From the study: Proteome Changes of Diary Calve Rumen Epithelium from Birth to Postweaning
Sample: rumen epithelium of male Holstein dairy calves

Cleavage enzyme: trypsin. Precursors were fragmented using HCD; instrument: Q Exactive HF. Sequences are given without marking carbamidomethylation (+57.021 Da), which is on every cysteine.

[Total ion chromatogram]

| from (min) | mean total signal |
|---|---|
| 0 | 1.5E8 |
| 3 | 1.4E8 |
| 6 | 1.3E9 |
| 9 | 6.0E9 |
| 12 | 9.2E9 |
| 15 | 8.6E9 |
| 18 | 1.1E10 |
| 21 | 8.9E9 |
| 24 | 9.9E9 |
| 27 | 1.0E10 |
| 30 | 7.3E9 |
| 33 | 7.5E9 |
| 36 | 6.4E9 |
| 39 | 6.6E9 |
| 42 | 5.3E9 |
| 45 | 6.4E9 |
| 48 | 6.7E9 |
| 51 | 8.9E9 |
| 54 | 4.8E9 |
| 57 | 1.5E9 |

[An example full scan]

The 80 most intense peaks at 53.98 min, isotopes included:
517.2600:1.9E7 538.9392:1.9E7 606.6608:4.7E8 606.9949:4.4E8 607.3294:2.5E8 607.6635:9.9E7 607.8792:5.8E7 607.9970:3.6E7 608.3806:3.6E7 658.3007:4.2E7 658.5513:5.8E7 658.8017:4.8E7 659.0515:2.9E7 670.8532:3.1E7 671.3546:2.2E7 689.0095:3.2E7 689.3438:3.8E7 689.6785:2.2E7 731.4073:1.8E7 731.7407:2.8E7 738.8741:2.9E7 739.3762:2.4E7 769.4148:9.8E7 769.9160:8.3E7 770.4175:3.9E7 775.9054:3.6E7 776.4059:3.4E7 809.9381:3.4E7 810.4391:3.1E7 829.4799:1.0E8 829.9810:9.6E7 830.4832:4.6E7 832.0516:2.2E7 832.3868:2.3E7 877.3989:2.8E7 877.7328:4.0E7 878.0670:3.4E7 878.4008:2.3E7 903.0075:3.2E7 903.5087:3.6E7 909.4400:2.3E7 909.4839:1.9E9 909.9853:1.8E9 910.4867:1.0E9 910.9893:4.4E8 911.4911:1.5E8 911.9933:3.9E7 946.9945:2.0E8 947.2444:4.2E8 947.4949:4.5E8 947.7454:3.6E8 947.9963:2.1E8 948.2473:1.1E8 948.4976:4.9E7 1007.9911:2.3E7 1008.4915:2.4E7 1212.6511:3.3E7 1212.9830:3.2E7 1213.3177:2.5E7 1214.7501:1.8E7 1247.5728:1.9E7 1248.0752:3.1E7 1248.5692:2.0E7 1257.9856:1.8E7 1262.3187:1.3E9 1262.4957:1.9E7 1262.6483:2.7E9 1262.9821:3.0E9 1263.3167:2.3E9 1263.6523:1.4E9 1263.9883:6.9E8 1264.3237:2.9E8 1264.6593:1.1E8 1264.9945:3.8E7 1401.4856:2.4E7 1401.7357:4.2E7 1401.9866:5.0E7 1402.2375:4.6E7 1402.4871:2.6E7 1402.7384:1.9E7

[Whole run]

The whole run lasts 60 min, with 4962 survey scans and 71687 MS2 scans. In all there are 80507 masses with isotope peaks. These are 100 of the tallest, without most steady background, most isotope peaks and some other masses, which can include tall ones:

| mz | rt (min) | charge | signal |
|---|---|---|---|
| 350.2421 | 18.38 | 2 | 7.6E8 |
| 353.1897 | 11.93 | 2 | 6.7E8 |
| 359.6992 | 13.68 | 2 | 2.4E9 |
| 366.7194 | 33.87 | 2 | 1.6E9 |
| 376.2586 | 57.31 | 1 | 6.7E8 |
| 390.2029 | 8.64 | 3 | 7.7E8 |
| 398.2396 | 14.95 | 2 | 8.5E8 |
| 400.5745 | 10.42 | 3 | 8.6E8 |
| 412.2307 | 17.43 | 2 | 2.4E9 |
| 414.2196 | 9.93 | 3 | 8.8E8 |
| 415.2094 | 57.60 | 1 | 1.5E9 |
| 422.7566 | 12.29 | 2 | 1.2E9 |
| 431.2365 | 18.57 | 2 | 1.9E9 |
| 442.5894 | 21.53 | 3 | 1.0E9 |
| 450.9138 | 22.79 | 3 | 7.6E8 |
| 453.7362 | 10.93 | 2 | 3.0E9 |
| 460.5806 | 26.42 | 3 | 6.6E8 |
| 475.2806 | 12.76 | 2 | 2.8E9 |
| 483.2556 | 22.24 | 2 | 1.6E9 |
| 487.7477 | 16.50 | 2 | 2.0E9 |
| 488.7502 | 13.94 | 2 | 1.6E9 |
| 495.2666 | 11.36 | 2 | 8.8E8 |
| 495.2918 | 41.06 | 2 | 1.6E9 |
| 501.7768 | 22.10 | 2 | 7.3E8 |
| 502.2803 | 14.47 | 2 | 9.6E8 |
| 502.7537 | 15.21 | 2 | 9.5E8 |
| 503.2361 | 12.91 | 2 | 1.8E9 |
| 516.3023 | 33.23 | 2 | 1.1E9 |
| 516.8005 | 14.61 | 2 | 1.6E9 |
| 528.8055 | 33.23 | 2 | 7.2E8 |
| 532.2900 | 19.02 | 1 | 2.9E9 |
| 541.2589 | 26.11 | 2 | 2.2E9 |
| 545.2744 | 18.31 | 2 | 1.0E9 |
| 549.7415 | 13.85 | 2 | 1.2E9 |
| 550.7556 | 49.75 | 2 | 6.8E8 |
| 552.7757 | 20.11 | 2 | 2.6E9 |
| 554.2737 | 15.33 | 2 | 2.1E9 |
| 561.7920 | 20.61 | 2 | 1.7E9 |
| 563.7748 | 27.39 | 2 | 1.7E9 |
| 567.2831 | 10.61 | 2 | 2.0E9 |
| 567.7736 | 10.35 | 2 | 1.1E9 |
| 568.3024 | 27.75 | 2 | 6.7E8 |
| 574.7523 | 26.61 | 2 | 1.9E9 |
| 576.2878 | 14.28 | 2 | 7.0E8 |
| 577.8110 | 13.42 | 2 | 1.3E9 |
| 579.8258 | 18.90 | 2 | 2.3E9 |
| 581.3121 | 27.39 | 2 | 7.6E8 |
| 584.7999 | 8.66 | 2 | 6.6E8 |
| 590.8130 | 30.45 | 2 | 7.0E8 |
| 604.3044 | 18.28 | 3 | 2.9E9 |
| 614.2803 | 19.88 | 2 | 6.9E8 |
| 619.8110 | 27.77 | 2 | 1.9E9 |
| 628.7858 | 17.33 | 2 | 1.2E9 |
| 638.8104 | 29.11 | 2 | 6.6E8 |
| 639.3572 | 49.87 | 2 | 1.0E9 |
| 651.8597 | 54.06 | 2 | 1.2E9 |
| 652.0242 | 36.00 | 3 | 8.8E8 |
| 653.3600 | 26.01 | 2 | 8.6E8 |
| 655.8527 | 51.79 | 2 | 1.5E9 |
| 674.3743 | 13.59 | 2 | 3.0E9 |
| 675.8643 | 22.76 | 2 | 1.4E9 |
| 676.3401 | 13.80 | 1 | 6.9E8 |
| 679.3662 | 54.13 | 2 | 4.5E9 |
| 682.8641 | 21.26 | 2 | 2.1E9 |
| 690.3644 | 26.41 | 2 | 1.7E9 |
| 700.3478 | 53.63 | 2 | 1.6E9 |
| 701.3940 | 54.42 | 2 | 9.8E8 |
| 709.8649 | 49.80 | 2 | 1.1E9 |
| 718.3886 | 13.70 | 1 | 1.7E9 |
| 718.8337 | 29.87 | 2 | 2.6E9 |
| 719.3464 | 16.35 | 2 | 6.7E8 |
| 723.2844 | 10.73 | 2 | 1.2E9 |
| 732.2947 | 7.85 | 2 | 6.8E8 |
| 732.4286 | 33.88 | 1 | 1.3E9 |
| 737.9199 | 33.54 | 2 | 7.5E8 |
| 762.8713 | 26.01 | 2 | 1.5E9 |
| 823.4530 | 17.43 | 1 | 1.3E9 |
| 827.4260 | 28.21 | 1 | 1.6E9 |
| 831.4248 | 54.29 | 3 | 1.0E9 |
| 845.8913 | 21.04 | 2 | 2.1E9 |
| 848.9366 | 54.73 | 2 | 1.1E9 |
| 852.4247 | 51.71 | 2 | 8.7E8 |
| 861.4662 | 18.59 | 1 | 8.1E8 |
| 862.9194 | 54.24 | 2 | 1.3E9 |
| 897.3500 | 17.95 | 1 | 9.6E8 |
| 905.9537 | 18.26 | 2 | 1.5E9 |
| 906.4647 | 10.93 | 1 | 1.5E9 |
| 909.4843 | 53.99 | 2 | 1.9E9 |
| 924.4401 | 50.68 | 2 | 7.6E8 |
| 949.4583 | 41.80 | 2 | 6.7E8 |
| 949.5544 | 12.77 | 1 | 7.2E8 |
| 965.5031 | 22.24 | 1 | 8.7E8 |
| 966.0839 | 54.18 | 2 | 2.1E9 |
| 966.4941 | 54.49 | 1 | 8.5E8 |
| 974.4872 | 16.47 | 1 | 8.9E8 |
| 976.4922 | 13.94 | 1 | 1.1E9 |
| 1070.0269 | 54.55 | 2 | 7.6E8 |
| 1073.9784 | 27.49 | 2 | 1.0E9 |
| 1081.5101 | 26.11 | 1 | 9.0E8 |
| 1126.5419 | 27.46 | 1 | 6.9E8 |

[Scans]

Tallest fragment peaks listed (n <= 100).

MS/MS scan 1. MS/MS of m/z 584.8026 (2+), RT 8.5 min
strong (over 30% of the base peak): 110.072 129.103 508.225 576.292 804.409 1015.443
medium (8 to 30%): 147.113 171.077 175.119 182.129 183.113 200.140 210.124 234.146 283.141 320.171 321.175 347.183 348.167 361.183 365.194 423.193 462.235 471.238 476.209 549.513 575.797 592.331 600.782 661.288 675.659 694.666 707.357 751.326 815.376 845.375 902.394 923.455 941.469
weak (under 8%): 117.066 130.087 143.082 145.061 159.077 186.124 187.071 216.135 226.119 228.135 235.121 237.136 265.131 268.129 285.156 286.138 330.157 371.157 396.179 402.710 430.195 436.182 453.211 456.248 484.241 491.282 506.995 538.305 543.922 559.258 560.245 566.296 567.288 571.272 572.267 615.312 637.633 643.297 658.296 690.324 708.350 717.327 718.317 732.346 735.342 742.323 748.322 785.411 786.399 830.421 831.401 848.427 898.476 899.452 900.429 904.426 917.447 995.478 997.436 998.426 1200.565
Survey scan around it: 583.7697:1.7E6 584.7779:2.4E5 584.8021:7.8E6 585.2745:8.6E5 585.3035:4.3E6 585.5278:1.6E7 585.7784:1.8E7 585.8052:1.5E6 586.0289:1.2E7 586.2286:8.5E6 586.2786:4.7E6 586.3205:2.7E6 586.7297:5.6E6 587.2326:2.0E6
ID: QVHPDTGISSK
Assignment confidence: 0.99
Runners-up: nothing close
From: Histone H2B type 1-K (H2BC12, Q2M2T1) (or a close relative)
Annotated peaks:
- y1 +K, 147.113
- y2 +S, 234.146
- y3 +S, 321.175
- y5 +GI, 491.282
- y6 +T, 592.331
- y7 +D, 707.357
- y8 +P, 804.409
- y8^2+, 402.710
- y9 +H, 941.469
- y9^2+, 471.238
- b2 +QV, 228.135
- b3 +H, 365.194
- b7, 735.342
- b8 +I, 848.427
- y1-H2O, 129.103
- y1-NH3, 130.087
- y2-H2O, 216.135
- y7-NH3, 690.324
- y8-H2O, 786.399
- y9-H2O, 923.455
- y9-H2O^2+, 462.235
- b2-H2O, 210.124
- b3-H2O, 347.183
- b3-NH3, 348.167
- b5-H2O, 559.258
- b5-NH3, 560.245
- b6-NH3, 661.288
- b7-H2O, 717.327
- b7-NH3, 718.317
- b8-H2O, 830.421
- b8-NH3, 831.401
- b9-H2O, 917.447
- a2, 200.140
- p-H2O^2+, 575.797
- p-NH3^2+, 576.292
- internal TG, 159.077
- internal HP, 235.121
- internal VH, 237.136
- internal PDTG, 371.157
- internal PDTGI, 484.241
- internal PDTGIS, 571.272
- imm. H, 110.072

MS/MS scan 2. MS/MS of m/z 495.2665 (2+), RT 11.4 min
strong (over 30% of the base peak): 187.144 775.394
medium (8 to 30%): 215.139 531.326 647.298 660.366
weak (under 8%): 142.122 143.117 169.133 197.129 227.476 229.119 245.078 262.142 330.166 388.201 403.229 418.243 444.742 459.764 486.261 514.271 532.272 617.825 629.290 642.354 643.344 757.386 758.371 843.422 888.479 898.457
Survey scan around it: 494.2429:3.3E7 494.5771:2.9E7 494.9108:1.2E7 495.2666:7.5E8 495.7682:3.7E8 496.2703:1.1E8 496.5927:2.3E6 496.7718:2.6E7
ID: TIDELRDK
Assignment confidence: 0.99
Runners-up: nothing close
From: KRT15 protein (KRT15, Q17QL7)
Annotated peaks:
- y2 +DK, 262.142
- y3 +R, 418.243
- y4 +L, 531.326
- y5 +E, 660.366
- y6 +D, 775.394
- y6^2+, 388.201
- y7 +I, 888.479
- y7^2+, 444.742
- b2 +TI, 215.139
- b3 +D, 330.166
- b7, 843.422
- y5-H2O, 642.354
- y5-NH3, 643.344
- y6-H2O, 757.386
- y6-NH3, 758.371
- b2-H2O, 197.129
- a2, 187.144
- p-H2O^2+, 486.261
- internal ID, 229.119
- internal DE, 245.078

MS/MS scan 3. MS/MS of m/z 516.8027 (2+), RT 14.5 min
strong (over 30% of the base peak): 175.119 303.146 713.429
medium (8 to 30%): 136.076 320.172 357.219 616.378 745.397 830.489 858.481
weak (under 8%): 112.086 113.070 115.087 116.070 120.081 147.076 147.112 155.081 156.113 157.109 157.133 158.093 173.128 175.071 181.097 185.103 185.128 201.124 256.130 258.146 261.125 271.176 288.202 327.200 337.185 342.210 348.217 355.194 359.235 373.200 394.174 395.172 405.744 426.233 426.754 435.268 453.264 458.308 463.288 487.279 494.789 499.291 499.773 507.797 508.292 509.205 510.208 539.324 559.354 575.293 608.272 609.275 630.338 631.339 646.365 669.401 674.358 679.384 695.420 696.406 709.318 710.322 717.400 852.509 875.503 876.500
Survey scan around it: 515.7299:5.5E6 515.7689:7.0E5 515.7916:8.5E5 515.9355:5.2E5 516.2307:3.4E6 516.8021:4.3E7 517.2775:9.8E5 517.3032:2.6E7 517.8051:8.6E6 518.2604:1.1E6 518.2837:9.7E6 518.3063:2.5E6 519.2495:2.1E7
ID: YRPGTVALR
Assignment confidence: 0.99
Runners-up: nothing close
From: Histone H3.1 (P68432) (or a close relative)
Annotated peaks:
- y1 +R, 175.119
- y2 +L, 288.202
- y3 +A, 359.235
- y4 +V, 458.308
- y5 +T, 559.354
- y6 +G, 616.378
- y7 +P, 713.429
- y7^2+, 357.219
- y8^2+ +R, 435.268
- b2 +YR, 320.172
- b5 +PGT, 575.293
- b6 +V, 674.358
- b7 +A, 745.397
- b7^2+, 373.200
- b8 +L, 858.481
- y1-H2O, 157.109
- y1-NH3, 158.093
- y2-NH3, 271.176
- y3-NH3, 342.210
- y7-H2O, 695.420
- y7-NH3, 696.406
- y7-H2O^2+, 348.217
- y8-NH3, 852.509
- y8-NH3^2+, 426.754
- b2-NH3, 303.146
- a6, 646.365
- a7, 717.400
- a8, 830.489
- p-H2O^2+, 507.797
- p-NH3^2+, 508.292
- internal PG, 155.081
- internal AL-CO, 157.133
- internal TV-CO, 173.128
- internal AL, 185.128
- internal TV, 201.124
- internal PGT, 256.130
- internal GTV, 258.146
- internal PGTV, 355.194
- internal PGTVA, 426.233
- imm. R-NH3, 112.086
- imm. Y, 136.076
Likely also present: SSFTVDCSK/2 at m/z 515.73, with y1 147.112, b2 175.071, y3 394.174, y4 509.205, y5 608.272, y6 709.318

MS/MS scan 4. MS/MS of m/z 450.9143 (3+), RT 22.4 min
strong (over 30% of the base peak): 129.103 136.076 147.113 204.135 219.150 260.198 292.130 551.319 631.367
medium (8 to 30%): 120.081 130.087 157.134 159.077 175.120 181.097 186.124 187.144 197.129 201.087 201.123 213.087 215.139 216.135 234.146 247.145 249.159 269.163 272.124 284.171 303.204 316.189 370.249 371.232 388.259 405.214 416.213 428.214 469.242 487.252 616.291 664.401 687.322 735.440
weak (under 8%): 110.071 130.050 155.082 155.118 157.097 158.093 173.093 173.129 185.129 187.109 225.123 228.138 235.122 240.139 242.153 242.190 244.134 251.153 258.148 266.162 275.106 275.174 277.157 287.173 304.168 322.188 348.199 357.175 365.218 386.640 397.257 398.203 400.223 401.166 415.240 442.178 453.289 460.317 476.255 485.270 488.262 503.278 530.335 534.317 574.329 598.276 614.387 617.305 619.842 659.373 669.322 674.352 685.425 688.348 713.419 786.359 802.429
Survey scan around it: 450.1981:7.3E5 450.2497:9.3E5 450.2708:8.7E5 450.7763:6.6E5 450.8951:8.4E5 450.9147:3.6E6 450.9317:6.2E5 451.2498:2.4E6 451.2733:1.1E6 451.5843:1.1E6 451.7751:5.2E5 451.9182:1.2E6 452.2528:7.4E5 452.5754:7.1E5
ID: SKAEAEALYQIK
Assignment confidence: 0.99
Runners-up: nothing close
From: KRT4 protein (KRT4, A4IFP2)
Annotated peaks:
- y1 +K, 147.113
- y2 +I, 260.198
- y3 +Q, 388.259
- y4 +Y, 551.319
- y5 +L, 664.401
- y6 +A, 735.440
- b2 +SK, 216.135
- b3 +A, 287.173
- b4 +E, 416.213
- b5 +A, 487.252
- b5^2+, 244.134
- b6 +E, 616.291
- b7 +A, 687.322
- y1-H2O, 129.103
- y1-NH3, 130.087
- y3-H2O, 370.249
- y3-NH3, 371.232
- b3-H2O, 269.163
- b4-H2O, 398.203
- b5-H2O, 469.242
- b5-H2O^2+, 235.122
- b6-H2O, 598.276
- b7-H2O, 669.322
- internal AEA, 272.124
- internal AEAE, 401.166
- internal LYQ, 405.214
- imm. Y, 136.076

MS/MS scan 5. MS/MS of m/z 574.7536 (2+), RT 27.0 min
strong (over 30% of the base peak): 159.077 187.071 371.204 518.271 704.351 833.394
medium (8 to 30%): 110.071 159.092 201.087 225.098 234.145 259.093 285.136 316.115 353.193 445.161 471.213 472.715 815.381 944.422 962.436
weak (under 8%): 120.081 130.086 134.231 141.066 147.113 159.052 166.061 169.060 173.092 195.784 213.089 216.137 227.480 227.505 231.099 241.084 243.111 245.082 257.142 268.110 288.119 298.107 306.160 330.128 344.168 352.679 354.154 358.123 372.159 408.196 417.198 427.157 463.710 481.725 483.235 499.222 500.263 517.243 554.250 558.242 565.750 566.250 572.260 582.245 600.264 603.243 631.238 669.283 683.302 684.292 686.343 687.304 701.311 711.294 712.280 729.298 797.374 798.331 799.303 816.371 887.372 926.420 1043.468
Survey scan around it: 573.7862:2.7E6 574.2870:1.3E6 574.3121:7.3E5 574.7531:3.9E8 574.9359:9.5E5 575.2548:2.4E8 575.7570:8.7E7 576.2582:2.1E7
ID: DAEEWFHSK
Assignment confidence: 0.99
Runners-up: nothing close
From: IF rod domain-containing protein (KRT13, A0A3Q1LJB2)
Annotated peaks:
- y1 +K, 147.113
- y2 +S, 234.145
- y3 +H, 371.204
- y4 +F, 518.271
- y5 +W, 704.351
- y5^2+, 352.679
- y6 +E, 833.394
- y6^2+, 417.198
- y7 +E, 962.436
- y7^2+, 481.725
- y8^2+ +A, 517.243
- b2 +DA, 187.071
- b3 +E, 316.115
- b4 +E, 445.161
- b5 +W, 631.238
- y1-NH3, 130.086
- y2-H2O, 216.137
- y3-H2O, 353.193
- y4-H2O, 500.263
- y5-H2O, 686.343
- y5-NH3^2+, 344.168
- y6-H2O, 815.381
- y6-NH3, 816.371
- y6-H2O^2+, 408.196
- y7-H2O, 944.422
- y7-H2O^2+, 472.715
- b2-H2O, 169.060
- b3-H2O, 298.107
- a2, 159.077
- a3, 288.119
- a5, 603.243
- p-H2O^2+, 565.750
- internal AE-CO, 173.092
- internal AE, 201.087
- internal HS, 225.098
- internal EE-CO, 231.099
- internal EE-H2O, 241.084
- internal EE, 259.093
- internal FH, 285.136
- internal AEE, 330.128
- internal WFH, 471.213
- internal WFHS, 558.242
- imm. H, 110.071
- imm. F, 120.081
- imm. W, 159.092
- p-H2O^2+ isotope, 566.250

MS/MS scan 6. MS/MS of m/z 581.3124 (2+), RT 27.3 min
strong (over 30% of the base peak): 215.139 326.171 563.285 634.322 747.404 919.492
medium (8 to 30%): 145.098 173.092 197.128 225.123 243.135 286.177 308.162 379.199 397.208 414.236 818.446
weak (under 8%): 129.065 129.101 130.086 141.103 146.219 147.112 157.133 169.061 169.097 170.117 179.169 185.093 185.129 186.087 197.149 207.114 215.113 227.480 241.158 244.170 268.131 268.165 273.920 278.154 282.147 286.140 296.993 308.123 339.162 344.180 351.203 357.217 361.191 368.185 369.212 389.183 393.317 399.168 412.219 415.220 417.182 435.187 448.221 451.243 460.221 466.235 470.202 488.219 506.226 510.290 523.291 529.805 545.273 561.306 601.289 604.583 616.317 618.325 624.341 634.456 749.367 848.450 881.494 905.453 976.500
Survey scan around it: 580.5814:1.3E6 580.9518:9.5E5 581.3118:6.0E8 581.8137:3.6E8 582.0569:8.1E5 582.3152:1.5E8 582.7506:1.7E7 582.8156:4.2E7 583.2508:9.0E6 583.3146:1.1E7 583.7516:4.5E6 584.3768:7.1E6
ID: EITALAPSTMK
Assignment confidence: 0.99
Runners-up: nothing close
From: Actin, cytoplasmic 2 (ACTG1, P63258) (or a close relative)
Annotated peaks:
- y1 +K, 147.112
- y2 +M, 278.154
- y3 +T, 379.199
- y4 +S, 466.235
- y5 +P, 563.285
- y5^2+, 282.147
- y6 +A, 634.322
- y7 +L, 747.404
- y8 +A, 818.446
- y9 +T, 919.492
- b2 +EI, 243.135
- b3 +T, 344.180
- b4 +A, 415.220
- y1-H2O, 129.101
- y1-NH3, 130.086
- y3-H2O, 361.191
- y4-H2O, 448.221
- y5-H2O, 545.273
- y6-H2O, 616.317
- y9-H2O^2+, 451.243
- b2-H2O, 225.123
- b3-H2O, 326.171
- b4-H2O, 397.208
- b5-H2O, 510.290
- a2, 215.139
- internal AP-CO, 141.103
- internal TA-CO, 145.098
- internal AL-CO, 157.133
- internal AP, 169.097
- internal TA, 173.092
- internal PS, 185.093
- internal AL, 185.129
- internal PST-H2O, 268.131
- internal ITA-H2O, 268.165
- internal PST, 286.140
- internal ITA, 286.177
- internal LAPS, 369.212
- internal PSTM, 417.182

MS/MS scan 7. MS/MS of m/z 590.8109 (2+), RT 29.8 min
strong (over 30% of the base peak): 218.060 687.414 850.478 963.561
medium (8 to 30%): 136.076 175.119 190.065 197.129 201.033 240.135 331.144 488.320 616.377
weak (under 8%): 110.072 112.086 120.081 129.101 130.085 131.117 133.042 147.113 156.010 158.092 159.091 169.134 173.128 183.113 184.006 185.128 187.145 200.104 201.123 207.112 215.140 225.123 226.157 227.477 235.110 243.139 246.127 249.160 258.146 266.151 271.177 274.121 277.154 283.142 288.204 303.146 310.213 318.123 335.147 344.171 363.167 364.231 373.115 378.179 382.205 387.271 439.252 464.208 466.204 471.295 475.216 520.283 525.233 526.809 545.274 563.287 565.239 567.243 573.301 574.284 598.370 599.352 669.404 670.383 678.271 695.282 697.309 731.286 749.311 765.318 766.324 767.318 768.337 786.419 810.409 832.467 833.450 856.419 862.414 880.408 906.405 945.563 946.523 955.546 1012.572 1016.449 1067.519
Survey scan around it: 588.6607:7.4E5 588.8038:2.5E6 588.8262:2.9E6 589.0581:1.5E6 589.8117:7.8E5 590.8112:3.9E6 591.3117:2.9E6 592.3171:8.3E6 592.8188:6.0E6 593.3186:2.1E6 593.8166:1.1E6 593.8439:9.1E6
ID: GCIYAQTVLR
Assignment confidence: 0.99
Runners-up: nothing close
From: Alpha-2-macroglobulin like 1 (A2ML1, F1MB32)
Annotated peaks:
- y1 +R, 175.119
- y2 +L, 288.204
- y3 +V, 387.271
- y4 +T, 488.320
- y5 +Q, 616.377
- y6 +A, 687.414
- y7 +Y, 850.478
- y8 +I, 963.561
- b2 +GC, 218.060
- b3 +I, 331.144
- b5 +YA, 565.239
- y1-NH3, 158.092
- y2-NH3, 271.177
- y4-NH3, 471.295
- y5-H2O, 598.370
- y5-NH3, 599.352
- y6-H2O, 669.404
- y6-NH3, 670.383
- y7-H2O, 832.467
- y7-NH3, 833.450
- a2, 190.065
- a3, 303.146
- internal TV-CO, 173.128
- internal TV-H2O, 183.113
- internal AQ, 200.104
- internal TV, 201.123
- internal YA-CO, 207.112
- internal YA, 235.110
- internal CI-CO, 246.127
- internal IY-CO, 249.160
- internal CI, 274.121
- internal IY, 277.154
- internal YAQ, 363.167
- imm. R-NH3, 112.086
- imm. C(cam), 133.042
- imm. Y, 136.076

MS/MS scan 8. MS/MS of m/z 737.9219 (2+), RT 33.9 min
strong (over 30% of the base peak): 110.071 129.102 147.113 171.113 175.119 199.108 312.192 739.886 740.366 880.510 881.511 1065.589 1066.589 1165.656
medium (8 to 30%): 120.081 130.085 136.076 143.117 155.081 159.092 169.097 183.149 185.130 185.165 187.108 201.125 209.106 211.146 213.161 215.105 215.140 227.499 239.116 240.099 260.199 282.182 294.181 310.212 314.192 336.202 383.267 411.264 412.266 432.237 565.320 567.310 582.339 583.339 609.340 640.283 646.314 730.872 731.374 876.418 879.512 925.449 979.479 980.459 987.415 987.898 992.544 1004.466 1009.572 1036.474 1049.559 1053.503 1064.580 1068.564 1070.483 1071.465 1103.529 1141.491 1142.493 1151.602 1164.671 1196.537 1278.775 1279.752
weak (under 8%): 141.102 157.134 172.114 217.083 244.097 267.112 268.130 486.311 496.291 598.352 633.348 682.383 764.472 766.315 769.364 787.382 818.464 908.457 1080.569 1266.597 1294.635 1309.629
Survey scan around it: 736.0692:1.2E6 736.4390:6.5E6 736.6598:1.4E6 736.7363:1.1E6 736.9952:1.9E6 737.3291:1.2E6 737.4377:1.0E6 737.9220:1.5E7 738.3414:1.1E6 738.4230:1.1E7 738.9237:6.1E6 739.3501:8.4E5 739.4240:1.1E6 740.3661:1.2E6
ID: TPIVGQPSIPGGPVR
Assignment confidence: 0.90
Runners-up: nothing close
From: Alpha-2-HS-glycoprotein (AHSG, P12763)
Annotated peaks:
- y1 +R, 175.119
- y6, 582.339
- y9 +PSI, 879.512
- y11 +GQ, 1064.580
- b2 +TP, 199.108
- b3 +I, 312.192
- b4 +V, 411.264
- y6-NH3, 565.320
- b3-H2O, 294.181
- a2, 171.113
- a4, 383.267
- a2 isotope, 172.114

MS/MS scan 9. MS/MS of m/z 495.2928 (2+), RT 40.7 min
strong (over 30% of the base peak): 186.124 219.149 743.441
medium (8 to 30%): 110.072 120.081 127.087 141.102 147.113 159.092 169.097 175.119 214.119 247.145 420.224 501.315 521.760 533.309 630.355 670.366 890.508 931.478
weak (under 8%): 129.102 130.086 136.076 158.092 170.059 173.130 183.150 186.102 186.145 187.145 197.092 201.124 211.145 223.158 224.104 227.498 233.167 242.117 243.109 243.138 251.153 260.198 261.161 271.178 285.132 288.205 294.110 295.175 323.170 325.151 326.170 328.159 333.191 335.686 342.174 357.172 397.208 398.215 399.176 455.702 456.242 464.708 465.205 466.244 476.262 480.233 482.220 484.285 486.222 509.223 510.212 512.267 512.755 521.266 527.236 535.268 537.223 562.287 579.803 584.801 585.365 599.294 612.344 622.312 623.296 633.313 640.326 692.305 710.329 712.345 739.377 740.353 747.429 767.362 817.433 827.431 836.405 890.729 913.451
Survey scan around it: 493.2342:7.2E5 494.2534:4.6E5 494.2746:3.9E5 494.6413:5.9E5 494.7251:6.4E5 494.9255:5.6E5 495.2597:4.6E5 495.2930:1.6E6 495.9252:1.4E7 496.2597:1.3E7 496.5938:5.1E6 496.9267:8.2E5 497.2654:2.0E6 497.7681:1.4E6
ID: VFLENVIR
Assignment confidence: 0.50
Runners-up: VFLENVLR - 0.50
The sequence fits with Ile and with Leu.
From: Histone H4 (P62803)
Annotated peaks for the first candidate:
- y1 +R, 175.119
- y2 +I, 288.205
- y4 +NV, 501.315
- y5 +E, 630.355
- y6 +L, 743.441
- y7 +F, 890.508
- b2 +VF, 247.145
- y1-NH3, 158.092
- y2-NH3, 271.178
- y4-NH3, 484.285
- y5-H2O, 612.344
- a2, 219.149
- internal LENV, 456.242
- imm. F, 120.081

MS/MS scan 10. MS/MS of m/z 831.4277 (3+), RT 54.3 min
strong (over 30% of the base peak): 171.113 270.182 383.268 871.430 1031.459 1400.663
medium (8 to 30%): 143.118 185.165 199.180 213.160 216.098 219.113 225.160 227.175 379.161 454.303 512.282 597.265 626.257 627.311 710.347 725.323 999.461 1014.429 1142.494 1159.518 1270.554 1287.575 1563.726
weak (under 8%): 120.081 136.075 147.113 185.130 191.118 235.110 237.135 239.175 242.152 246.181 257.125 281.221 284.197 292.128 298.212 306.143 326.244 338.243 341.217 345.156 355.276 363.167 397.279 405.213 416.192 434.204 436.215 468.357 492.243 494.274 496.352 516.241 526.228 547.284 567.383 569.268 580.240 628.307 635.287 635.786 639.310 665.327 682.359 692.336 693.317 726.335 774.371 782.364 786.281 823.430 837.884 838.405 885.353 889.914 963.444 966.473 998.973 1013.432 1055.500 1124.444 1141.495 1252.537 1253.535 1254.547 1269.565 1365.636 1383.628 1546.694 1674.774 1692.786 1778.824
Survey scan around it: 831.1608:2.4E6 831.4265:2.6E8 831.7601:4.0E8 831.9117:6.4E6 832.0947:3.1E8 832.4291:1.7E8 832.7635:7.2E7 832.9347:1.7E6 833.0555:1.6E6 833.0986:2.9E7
ID: GLVLIAFSQYLQQCPFDEHVK
Assignment confidence: 0.99
Runners-up: nothing close
From: Albumin (ALB, P02769)
Annotated peaks:
- y1 +K, 147.113
- y2 +V, 246.181
- y4 +EH, 512.282
- y5 +D, 627.311
- y6 +F, 774.371
- y7 +P, 871.430
- y7^2+, 436.215
- y8 +C, 1031.459
- y8^2+, 516.241
- y9 +Q, 1159.518
- y10 +Q, 1287.575
- y11 +L, 1400.663
- y12 +Y, 1563.726
- y12^2+, 782.364
- y14 +SQ, 1778.824
- y14^2+, 889.914
- y15^2+ +F, 963.444
- y16^2+ +A, 998.973
- y17^2+ +I, 1055.500
- b2 +GL, 171.113
- b3 +V, 270.182
- b4 +L, 383.268
- b5 +I, 496.352
- b6 +A, 567.383
- y4-H2O, 494.274
- y8-NH3, 1014.429
- y9-H2O, 1141.495
- y9-NH3, 1142.494
- y10-H2O, 1269.565
- y10-NH3, 1270.554
- y10-H2O^2+, 635.287
- y10-NH3^2+, 635.786
- y11-NH3, 1383.628
- y12-NH3, 1546.694
- y13-NH3, 1674.774
- y13-NH3^2+, 837.884
- a2, 143.118
- a5, 468.357
- internal IA, 185.130
- internal LV-CO, 185.165
- internal AF-CO, 191.118
- internal LI-CO, 199.180
- internal LV, 213.160
- internal SQ, 216.098
- internal AF, 219.113
- internal LI, 227.175
- internal FS, 235.110
- internal HV, 237.135
- internal LQ, 242.152
- internal QQ, 257.125
- internal QY, 292.128
- internal LIA, 298.212
- internal AFS, 306.143
- internal LVL, 326.244
- internal FSQ-H2O, 345.156
- internal FSQ, 363.167
- internal SQY, 379.161
- internal VLIA, 397.279
- internal QYL, 405.213
- internal AFSQ, 434.204
- internal SQYL, 492.243
- internal FSQY, 526.228
- internal PFDEH, 626.257
- internal PFDEHV, 725.323
- imm. F, 120.081
- imm. Y, 136.075

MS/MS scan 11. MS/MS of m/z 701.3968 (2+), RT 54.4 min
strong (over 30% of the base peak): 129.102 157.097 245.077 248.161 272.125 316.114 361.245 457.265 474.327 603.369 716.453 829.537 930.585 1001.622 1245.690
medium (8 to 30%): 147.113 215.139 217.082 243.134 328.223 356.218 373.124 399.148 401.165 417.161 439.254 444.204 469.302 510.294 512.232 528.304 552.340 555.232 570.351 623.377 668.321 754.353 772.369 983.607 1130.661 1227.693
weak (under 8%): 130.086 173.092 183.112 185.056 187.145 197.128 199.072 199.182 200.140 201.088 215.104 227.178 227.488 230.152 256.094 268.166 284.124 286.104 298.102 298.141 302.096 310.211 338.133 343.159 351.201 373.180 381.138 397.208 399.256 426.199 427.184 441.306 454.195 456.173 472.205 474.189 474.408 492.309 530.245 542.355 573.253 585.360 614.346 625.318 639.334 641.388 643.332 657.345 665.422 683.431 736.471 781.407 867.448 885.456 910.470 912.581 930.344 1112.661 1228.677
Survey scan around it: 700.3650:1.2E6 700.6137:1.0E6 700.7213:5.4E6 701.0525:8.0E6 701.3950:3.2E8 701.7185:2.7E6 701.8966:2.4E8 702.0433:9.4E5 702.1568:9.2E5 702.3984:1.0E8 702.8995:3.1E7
ID: GVDEATIIEILTK
Assignment confidence: 0.99
Runners-up: nothing close
From: Annexin A1 (ANXA1, P46193)
Annotated peaks:
- y1 +K, 147.113
- y2 +T, 248.161
- y3 +L, 361.245
- y4 +I, 474.327
- y5 +E, 603.369
- y6 +I, 716.453
- y7 +I, 829.537
- y8 +T, 930.585
- y9 +A, 1001.622
- y10 +E, 1130.661
- y11 +D, 1245.690
- b2 +GV, 157.097
- b3 +D, 272.125
- b4 +E, 401.165
- b5 +A, 472.205
- b6 +T, 573.253
- y1-NH3, 130.086
- y2-H2O, 230.152
- y5-H2O, 585.360
- y8-H2O, 912.581
- y9-H2O, 983.607
- y9-H2O^2+, 492.309
- y10-H2O, 1112.661
- y11-H2O, 1227.693
- y11-NH3, 1228.677
- y11-H2O^2+, 614.346
- b5-H2O, 454.195
- b6-H2O, 555.232
- b7-H2O, 668.321
- b8-H2O, 781.407
- a2, 129.102
- internal AT, 173.092
- internal TI-CO, 187.145
- internal TI-H2O, 197.128
- internal EA, 201.088
- internal VD, 215.104
- internal TI, 215.139
- internal DE-CO, 217.082
- internal IE, 243.134
- internal DE, 245.077
- internal DEA-H2O, 298.102
- internal TII-H2O, 310.211
- internal DEA, 316.114
- internal TII, 328.223
- internal IIE, 356.218
- internal ATII, 399.256
- internal DEAT, 417.161
- internal TIIE, 457.265
- internal IIEI, 469.302

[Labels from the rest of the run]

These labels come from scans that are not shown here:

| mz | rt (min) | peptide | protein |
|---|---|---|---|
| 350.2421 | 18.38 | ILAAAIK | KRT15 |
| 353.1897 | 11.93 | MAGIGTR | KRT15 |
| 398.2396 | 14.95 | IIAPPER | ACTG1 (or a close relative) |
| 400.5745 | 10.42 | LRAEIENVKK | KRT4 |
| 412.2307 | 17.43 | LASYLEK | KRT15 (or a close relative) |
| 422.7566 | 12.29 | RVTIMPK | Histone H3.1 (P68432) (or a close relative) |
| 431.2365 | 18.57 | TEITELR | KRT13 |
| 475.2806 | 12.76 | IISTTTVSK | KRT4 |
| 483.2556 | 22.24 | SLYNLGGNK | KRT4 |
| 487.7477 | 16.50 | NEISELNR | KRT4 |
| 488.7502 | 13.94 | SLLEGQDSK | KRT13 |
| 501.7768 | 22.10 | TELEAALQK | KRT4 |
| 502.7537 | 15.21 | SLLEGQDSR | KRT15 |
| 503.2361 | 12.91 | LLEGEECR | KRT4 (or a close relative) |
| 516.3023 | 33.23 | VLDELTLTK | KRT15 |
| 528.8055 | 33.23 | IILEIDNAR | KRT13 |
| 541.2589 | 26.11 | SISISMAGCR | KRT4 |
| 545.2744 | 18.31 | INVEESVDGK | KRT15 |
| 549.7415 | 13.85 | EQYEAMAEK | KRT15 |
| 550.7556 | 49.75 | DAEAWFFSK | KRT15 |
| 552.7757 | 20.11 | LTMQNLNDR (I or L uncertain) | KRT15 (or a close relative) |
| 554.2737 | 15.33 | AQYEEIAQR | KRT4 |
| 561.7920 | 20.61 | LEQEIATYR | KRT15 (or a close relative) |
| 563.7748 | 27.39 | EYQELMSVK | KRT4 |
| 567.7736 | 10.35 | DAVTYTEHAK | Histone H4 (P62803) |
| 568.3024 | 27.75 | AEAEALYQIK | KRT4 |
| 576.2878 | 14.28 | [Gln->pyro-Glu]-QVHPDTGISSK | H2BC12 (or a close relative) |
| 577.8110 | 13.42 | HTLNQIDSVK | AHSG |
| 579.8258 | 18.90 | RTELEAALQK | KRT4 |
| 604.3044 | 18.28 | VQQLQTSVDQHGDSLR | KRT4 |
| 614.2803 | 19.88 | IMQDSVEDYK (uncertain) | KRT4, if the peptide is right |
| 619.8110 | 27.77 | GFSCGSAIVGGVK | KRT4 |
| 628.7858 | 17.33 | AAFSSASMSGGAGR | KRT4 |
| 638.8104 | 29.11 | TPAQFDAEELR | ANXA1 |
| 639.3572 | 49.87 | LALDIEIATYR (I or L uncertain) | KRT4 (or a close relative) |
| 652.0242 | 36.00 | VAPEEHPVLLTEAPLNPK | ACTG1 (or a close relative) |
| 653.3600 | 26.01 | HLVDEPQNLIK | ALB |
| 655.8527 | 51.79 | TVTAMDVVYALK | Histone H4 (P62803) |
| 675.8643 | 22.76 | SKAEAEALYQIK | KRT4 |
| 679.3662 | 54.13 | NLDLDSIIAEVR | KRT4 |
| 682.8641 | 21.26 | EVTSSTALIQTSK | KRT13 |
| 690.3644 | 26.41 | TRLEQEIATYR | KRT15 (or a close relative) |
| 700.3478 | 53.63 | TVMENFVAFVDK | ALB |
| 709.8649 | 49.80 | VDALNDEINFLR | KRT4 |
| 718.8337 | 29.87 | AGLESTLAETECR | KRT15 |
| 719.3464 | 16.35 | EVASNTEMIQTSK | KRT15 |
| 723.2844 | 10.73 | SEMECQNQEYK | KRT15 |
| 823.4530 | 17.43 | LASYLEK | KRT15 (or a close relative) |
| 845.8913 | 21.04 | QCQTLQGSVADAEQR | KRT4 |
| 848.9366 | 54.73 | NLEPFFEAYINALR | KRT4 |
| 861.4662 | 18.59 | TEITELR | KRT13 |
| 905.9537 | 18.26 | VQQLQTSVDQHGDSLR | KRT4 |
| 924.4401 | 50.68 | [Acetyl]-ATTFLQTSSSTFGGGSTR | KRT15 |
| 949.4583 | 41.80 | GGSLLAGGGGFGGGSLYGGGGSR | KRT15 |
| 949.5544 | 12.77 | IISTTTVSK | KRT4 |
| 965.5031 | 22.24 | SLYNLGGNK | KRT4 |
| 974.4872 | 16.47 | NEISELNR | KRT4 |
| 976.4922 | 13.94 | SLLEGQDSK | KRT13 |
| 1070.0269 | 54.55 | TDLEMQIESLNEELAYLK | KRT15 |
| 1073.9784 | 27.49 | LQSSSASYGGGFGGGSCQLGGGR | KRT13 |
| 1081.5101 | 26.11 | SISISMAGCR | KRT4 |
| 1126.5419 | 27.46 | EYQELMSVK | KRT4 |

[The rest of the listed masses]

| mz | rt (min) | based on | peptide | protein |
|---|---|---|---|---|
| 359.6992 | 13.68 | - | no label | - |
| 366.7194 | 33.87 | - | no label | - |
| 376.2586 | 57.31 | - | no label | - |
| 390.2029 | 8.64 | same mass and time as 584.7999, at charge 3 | QVHPDTGISSK | H2BC12 (or a close relative) |
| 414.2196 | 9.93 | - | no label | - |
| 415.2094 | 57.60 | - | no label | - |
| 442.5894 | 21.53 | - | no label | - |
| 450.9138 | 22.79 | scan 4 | SKAEAEALYQIK | KRT4 |
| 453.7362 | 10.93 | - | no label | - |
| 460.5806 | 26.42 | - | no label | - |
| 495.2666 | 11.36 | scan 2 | TIDELRDK | KRT15 |
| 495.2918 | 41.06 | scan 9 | VFLENVIR (I or L uncertain) | Histone H4 (P62803) |
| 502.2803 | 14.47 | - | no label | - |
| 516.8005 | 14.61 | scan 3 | YRPGTVALR | Histone H3.1 (P68432) (or a close relative) |
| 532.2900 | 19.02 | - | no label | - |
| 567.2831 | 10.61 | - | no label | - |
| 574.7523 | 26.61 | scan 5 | DAEEWFHSK | KRT13 |
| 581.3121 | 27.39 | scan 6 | EITALAPSTMK | ACTG1 (or a close relative) |
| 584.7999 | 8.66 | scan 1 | QVHPDTGISSK | H2BC12 (or a close relative) |
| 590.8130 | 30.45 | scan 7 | GCIYAQTVLR | A2ML1 |
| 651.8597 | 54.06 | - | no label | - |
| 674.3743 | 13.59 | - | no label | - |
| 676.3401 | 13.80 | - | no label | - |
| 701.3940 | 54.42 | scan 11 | GVDEATIIEILTK | ANXA1 |
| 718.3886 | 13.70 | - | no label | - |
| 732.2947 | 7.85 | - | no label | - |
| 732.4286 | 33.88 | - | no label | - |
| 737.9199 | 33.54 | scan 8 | TPIVGQPSIPGGPVR | AHSG |
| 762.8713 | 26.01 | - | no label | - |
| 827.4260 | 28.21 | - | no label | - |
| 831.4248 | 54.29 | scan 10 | GLVLIAFSQYLQQCPFDEHVK | ALB |
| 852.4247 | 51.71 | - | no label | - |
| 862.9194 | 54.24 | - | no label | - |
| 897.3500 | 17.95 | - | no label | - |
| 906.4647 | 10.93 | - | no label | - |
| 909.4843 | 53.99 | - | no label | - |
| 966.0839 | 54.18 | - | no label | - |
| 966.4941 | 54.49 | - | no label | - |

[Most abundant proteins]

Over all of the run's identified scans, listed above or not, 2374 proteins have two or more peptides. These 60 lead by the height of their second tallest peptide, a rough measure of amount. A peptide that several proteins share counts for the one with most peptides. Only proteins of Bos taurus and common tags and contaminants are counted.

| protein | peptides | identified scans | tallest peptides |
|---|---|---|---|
| KRT4 protein (KRT4, A4IFP2) | 130 | 657 | 4.5E9 2.9E9 2.8E9 |
| KRT15 protein (KRT15, Q17QL7) | 79 | 470 | 2.6E9 2.6E9 2.4E9 |
| IF rod domain-containing protein (KRT13, A0A3Q1LJB2) | 42 | 252 | 2.1E9 1.9E9 1.9E9 |
| Histone H2B type 1-K (H2BC12, Q2M2T1) (or a close relative) | 10 | 44 | 1.8E9 1.7E9 7.0E8 |
| Histone H4 (P62803) | 12 | 43 | 1.6E9 1.5E9 1.3E9 |
| Histone H2A.J (H2AJ, Q3ZBX9) (or a close relative) | 10 | 44 | 1.9E9 1.4E9 2.1E8 |
| Histone H3.1 (P68432) | 10 | 28 | 1.6E9 1.2E9 7.9E8 |
| Albumin (ALB, P02769) | 83 | 283 | 1.6E9 1.0E9 8.6E8 |
| Actin, cytoplasmic 2 (ACTG1, P63258) | 45 | 181 | 8.8E8 8.5E8 7.6E8 |
| Alpha-2-HS-glycoprotein (AHSG, P12763) | 21 | 133 | 1.3E9 7.5E8 5.6E8 |
| Annexin A1 (ANXA1, P46193) | 32 | 90 | 9.8E8 6.6E8 5.3E8 |
| 14-3-3 protein sigma (SFN, Q0VC36) | 28 | 82 | 6.0E8 5.9E8 4.4E8 |
| Keratin, type II cytoskeletal 5 (KRT5, Q5XQN5) | 42 | 146 | 5.6E8 5.0E8 4.6E8 |
| Annexin A2 (ANXA2, P04272) | 31 | 66 | 5.3E8 5.0E8 3.5E8 |
| Elongation factor 1-alpha 1 (EEF1A1, P68103) | 30 | 100 | 6.3E8 4.1E8 2.9E8 |
| Carbonic anhydrase 1 (CA1, Q1LZA1) | 28 | 152 | 4.4E8 3.3E8 2.8E8 |
| Protein S100-A2 (S100A2, P10462) | 12 | 23 | 4.2E8 3.3E8 5.7E7 |
| Collagen alpha-2(I) chain (COL1A2, P02465) | 24 | 38 | 3.3E8 3.0E8 2.1E8 |
| Heat shock protein beta-1 (HSPB1, Q3T149) | 24 | 51 | 3.1E8 2.6E8 2.1E8 |
| Galectin (LGALS7, A0A3Q1MTP5) | 15 | 49 | 3.1E8 2.6E8 2.2E8 |
| Hemoglobin subunit alpha (HBA, P01966) | 16 | 39 | 4.1E8 2.6E8 2.1E8 |
| Peptidyl-prolyl cis-trans isomerase A (PPIA, P62935) | 14 | 36 | 3.3E8 2.6E8 1.9E8 |
| AHNAK nucleoprotein (AHNAK, A0A3Q1NE82) | 227 | 307 | 2.8E8 2.5E8 2.4E8 |
| Hemoglobin fetal subunit beta (P02081) | 17 | 49 | 4.1E8 2.5E8 2.2E8 |
| Tubulin alpha-1B chain (P81947) | 32 | 74 | 2.5E8 2.3E8 1.4E8 |
| Keratin, type I cytoskeletal 14 (KRT14, F1MC11) | 25 | 59 | 2.8E8 2.3E8 2.2E8 |
| Collagen alpha-1(I) chain (COL1A1, P02453) | 30 | 54 | 3.3E8 2.3E8 1.7E8 |
| Histone H1.1 (H1-1, G3N131) | 8 | 11 | 4.7E8 2.3E8 6.2E7 |
| Alpha-1-antiproteinase (SERPINA1, P34955) | 30 | 59 | 2.9E8 2.2E8 2.1E8 |
| Involucrin (IVL, A0ABI0P6Q9) | 32 | 74 | 2.4E8 2.0E8 1.8E8 |
| Glyceraldehyde-3-phosphate dehydrogenase (GAPDH, P10096) | 21 | 57 | 3.1E8 2.0E8 1.8E8 |
| Macrophage migration inhibitory factor (MIF, P80177) | 3 | 13 | 3.0E8 2.0E8 4.2E6 |
| Peroxiredoxin-1 (PRDX1, Q5E947) | 16 | 29 | 1.9E8 1.9E8 1.5E8 |
| Alpha-2-macroglobulin like 1 (A2ML1, F1MB32) | 89 | 148 | 7.0E8 1.8E8 1.6E8 |
| Collagen alpha-1(III) chain (COL3A1, P04258) | 20 | 39 | 2.6E8 1.8E8 1.4E8 |
| Protein S100-A4 (S100A4, P35466) | 10 | 23 | 1.7E8 1.7E8 1.3E8 |
| Serpin domain-containing protein (LOC786410, F1MMS7) | 46 | 85 | 2.3E8 1.6E8 1.4E8 |
| Protein S100 (S100A11, A0ABI0NLF3) | 8 | 48 | 2.6E8 1.6E8 1.4E8 |
| Vimentin (VIM, P48616) | 43 | 98 | 2.8E8 1.5E8 1.3E8 |
| Tubulin beta-5 chain (TUBB5, Q2KJD0) | 31 | 68 | 2.6E8 1.5E8 9.1E7 |
| Keratin, type II cytoskeletal 78 (KRT78, A6QNX5) | 36 | 62 | 1.6E8 1.5E8 1.5E8 |
| Protein S100-A12 (S100A12, P79105) | 12 | 30 | 2.3E8 1.5E8 9.9E7 |
| Alpha-enolase (ENO1, Q9XSJ4) | 24 | 68 | 1.8E8 1.4E8 1.2E8 |
| Fatty acid-binding protein 5 (FABP5, P55052) | 16 | 34 | 1.5E8 1.4E8 1.3E8 |
| Triosephosphate isomerase (TPI1, Q5E956) | 21 | 33 | 1.7E8 1.4E8 1.1E8 |
| Desmoplakin (DSP, E1BKT9) | 189 | 275 | 1.3E8 1.3E8 1.2E8 |
| Heat shock cognate 71 kDa protein (HSPA8, P19120) | 46 | 94 | 1.5E8 1.3E8 9.6E7 |
| Pyruvate kinase (PKM2, Q3ZC87) | 39 | 75 | 1.4E8 1.3E8 1.2E8 |
| 14-3-3 protein epsilon (YWHAE, P62261) | 22 | 45 | 1.7E8 1.3E8 8.6E7 |
| Serotransferrin (TF, Q29443) | 53 | 115 | 1.4E8 1.2E8 1.2E8 |
| 14-3-3 protein zeta/delta (YWHAZ, P63103) | 17 | 35 | 2.3E8 1.2E8 1.2E8 |
| Histone H1.3 (H1-3, A7MAZ5) | 4 | 8 | 3.1E8 1.2E8 5.4E7 |
| ATP synthase F(1) complex catalytic subunit beta, mitochondrial (ATP5F1B, P00829) | 24 | 42 | 1.1E8 1.1E8 9.0E7 |
| Thymosin beta-4 (TMSB4, P62326) | 7 | 12 | 2.3E8 1.1E8 2.1E7 |
| Junction plakoglobin (JUP, Q8SPJ1) | 39 | 85 | 2.2E8 1.0E8 1.0E8 |
| Heat shock 70 kDa protein 1A (HSPA1A, Q27975) | 36 | 82 | 1.3E8 1.0E8 9.7E7 |
| Prelamin-A/C (LMNA, A0AAA9SIS5) | 43 | 69 | 1.1E8 9.7E7 9.3E7 |
| Phosphoglycerate kinase 1 (PGK1, Q3T0P6) | 33 | 54 | 1.2E8 9.7E7 9.1E7 |
| Methanethiol oxidase (SELENBP1, Q2KJ32) | 34 | 56 | 9.8E7 9.0E7 5.1E7 |
| Annexin A5 (ANXA5, P81287) | 22 | 34 | 1.1E8 9.0E7 8.7E7 |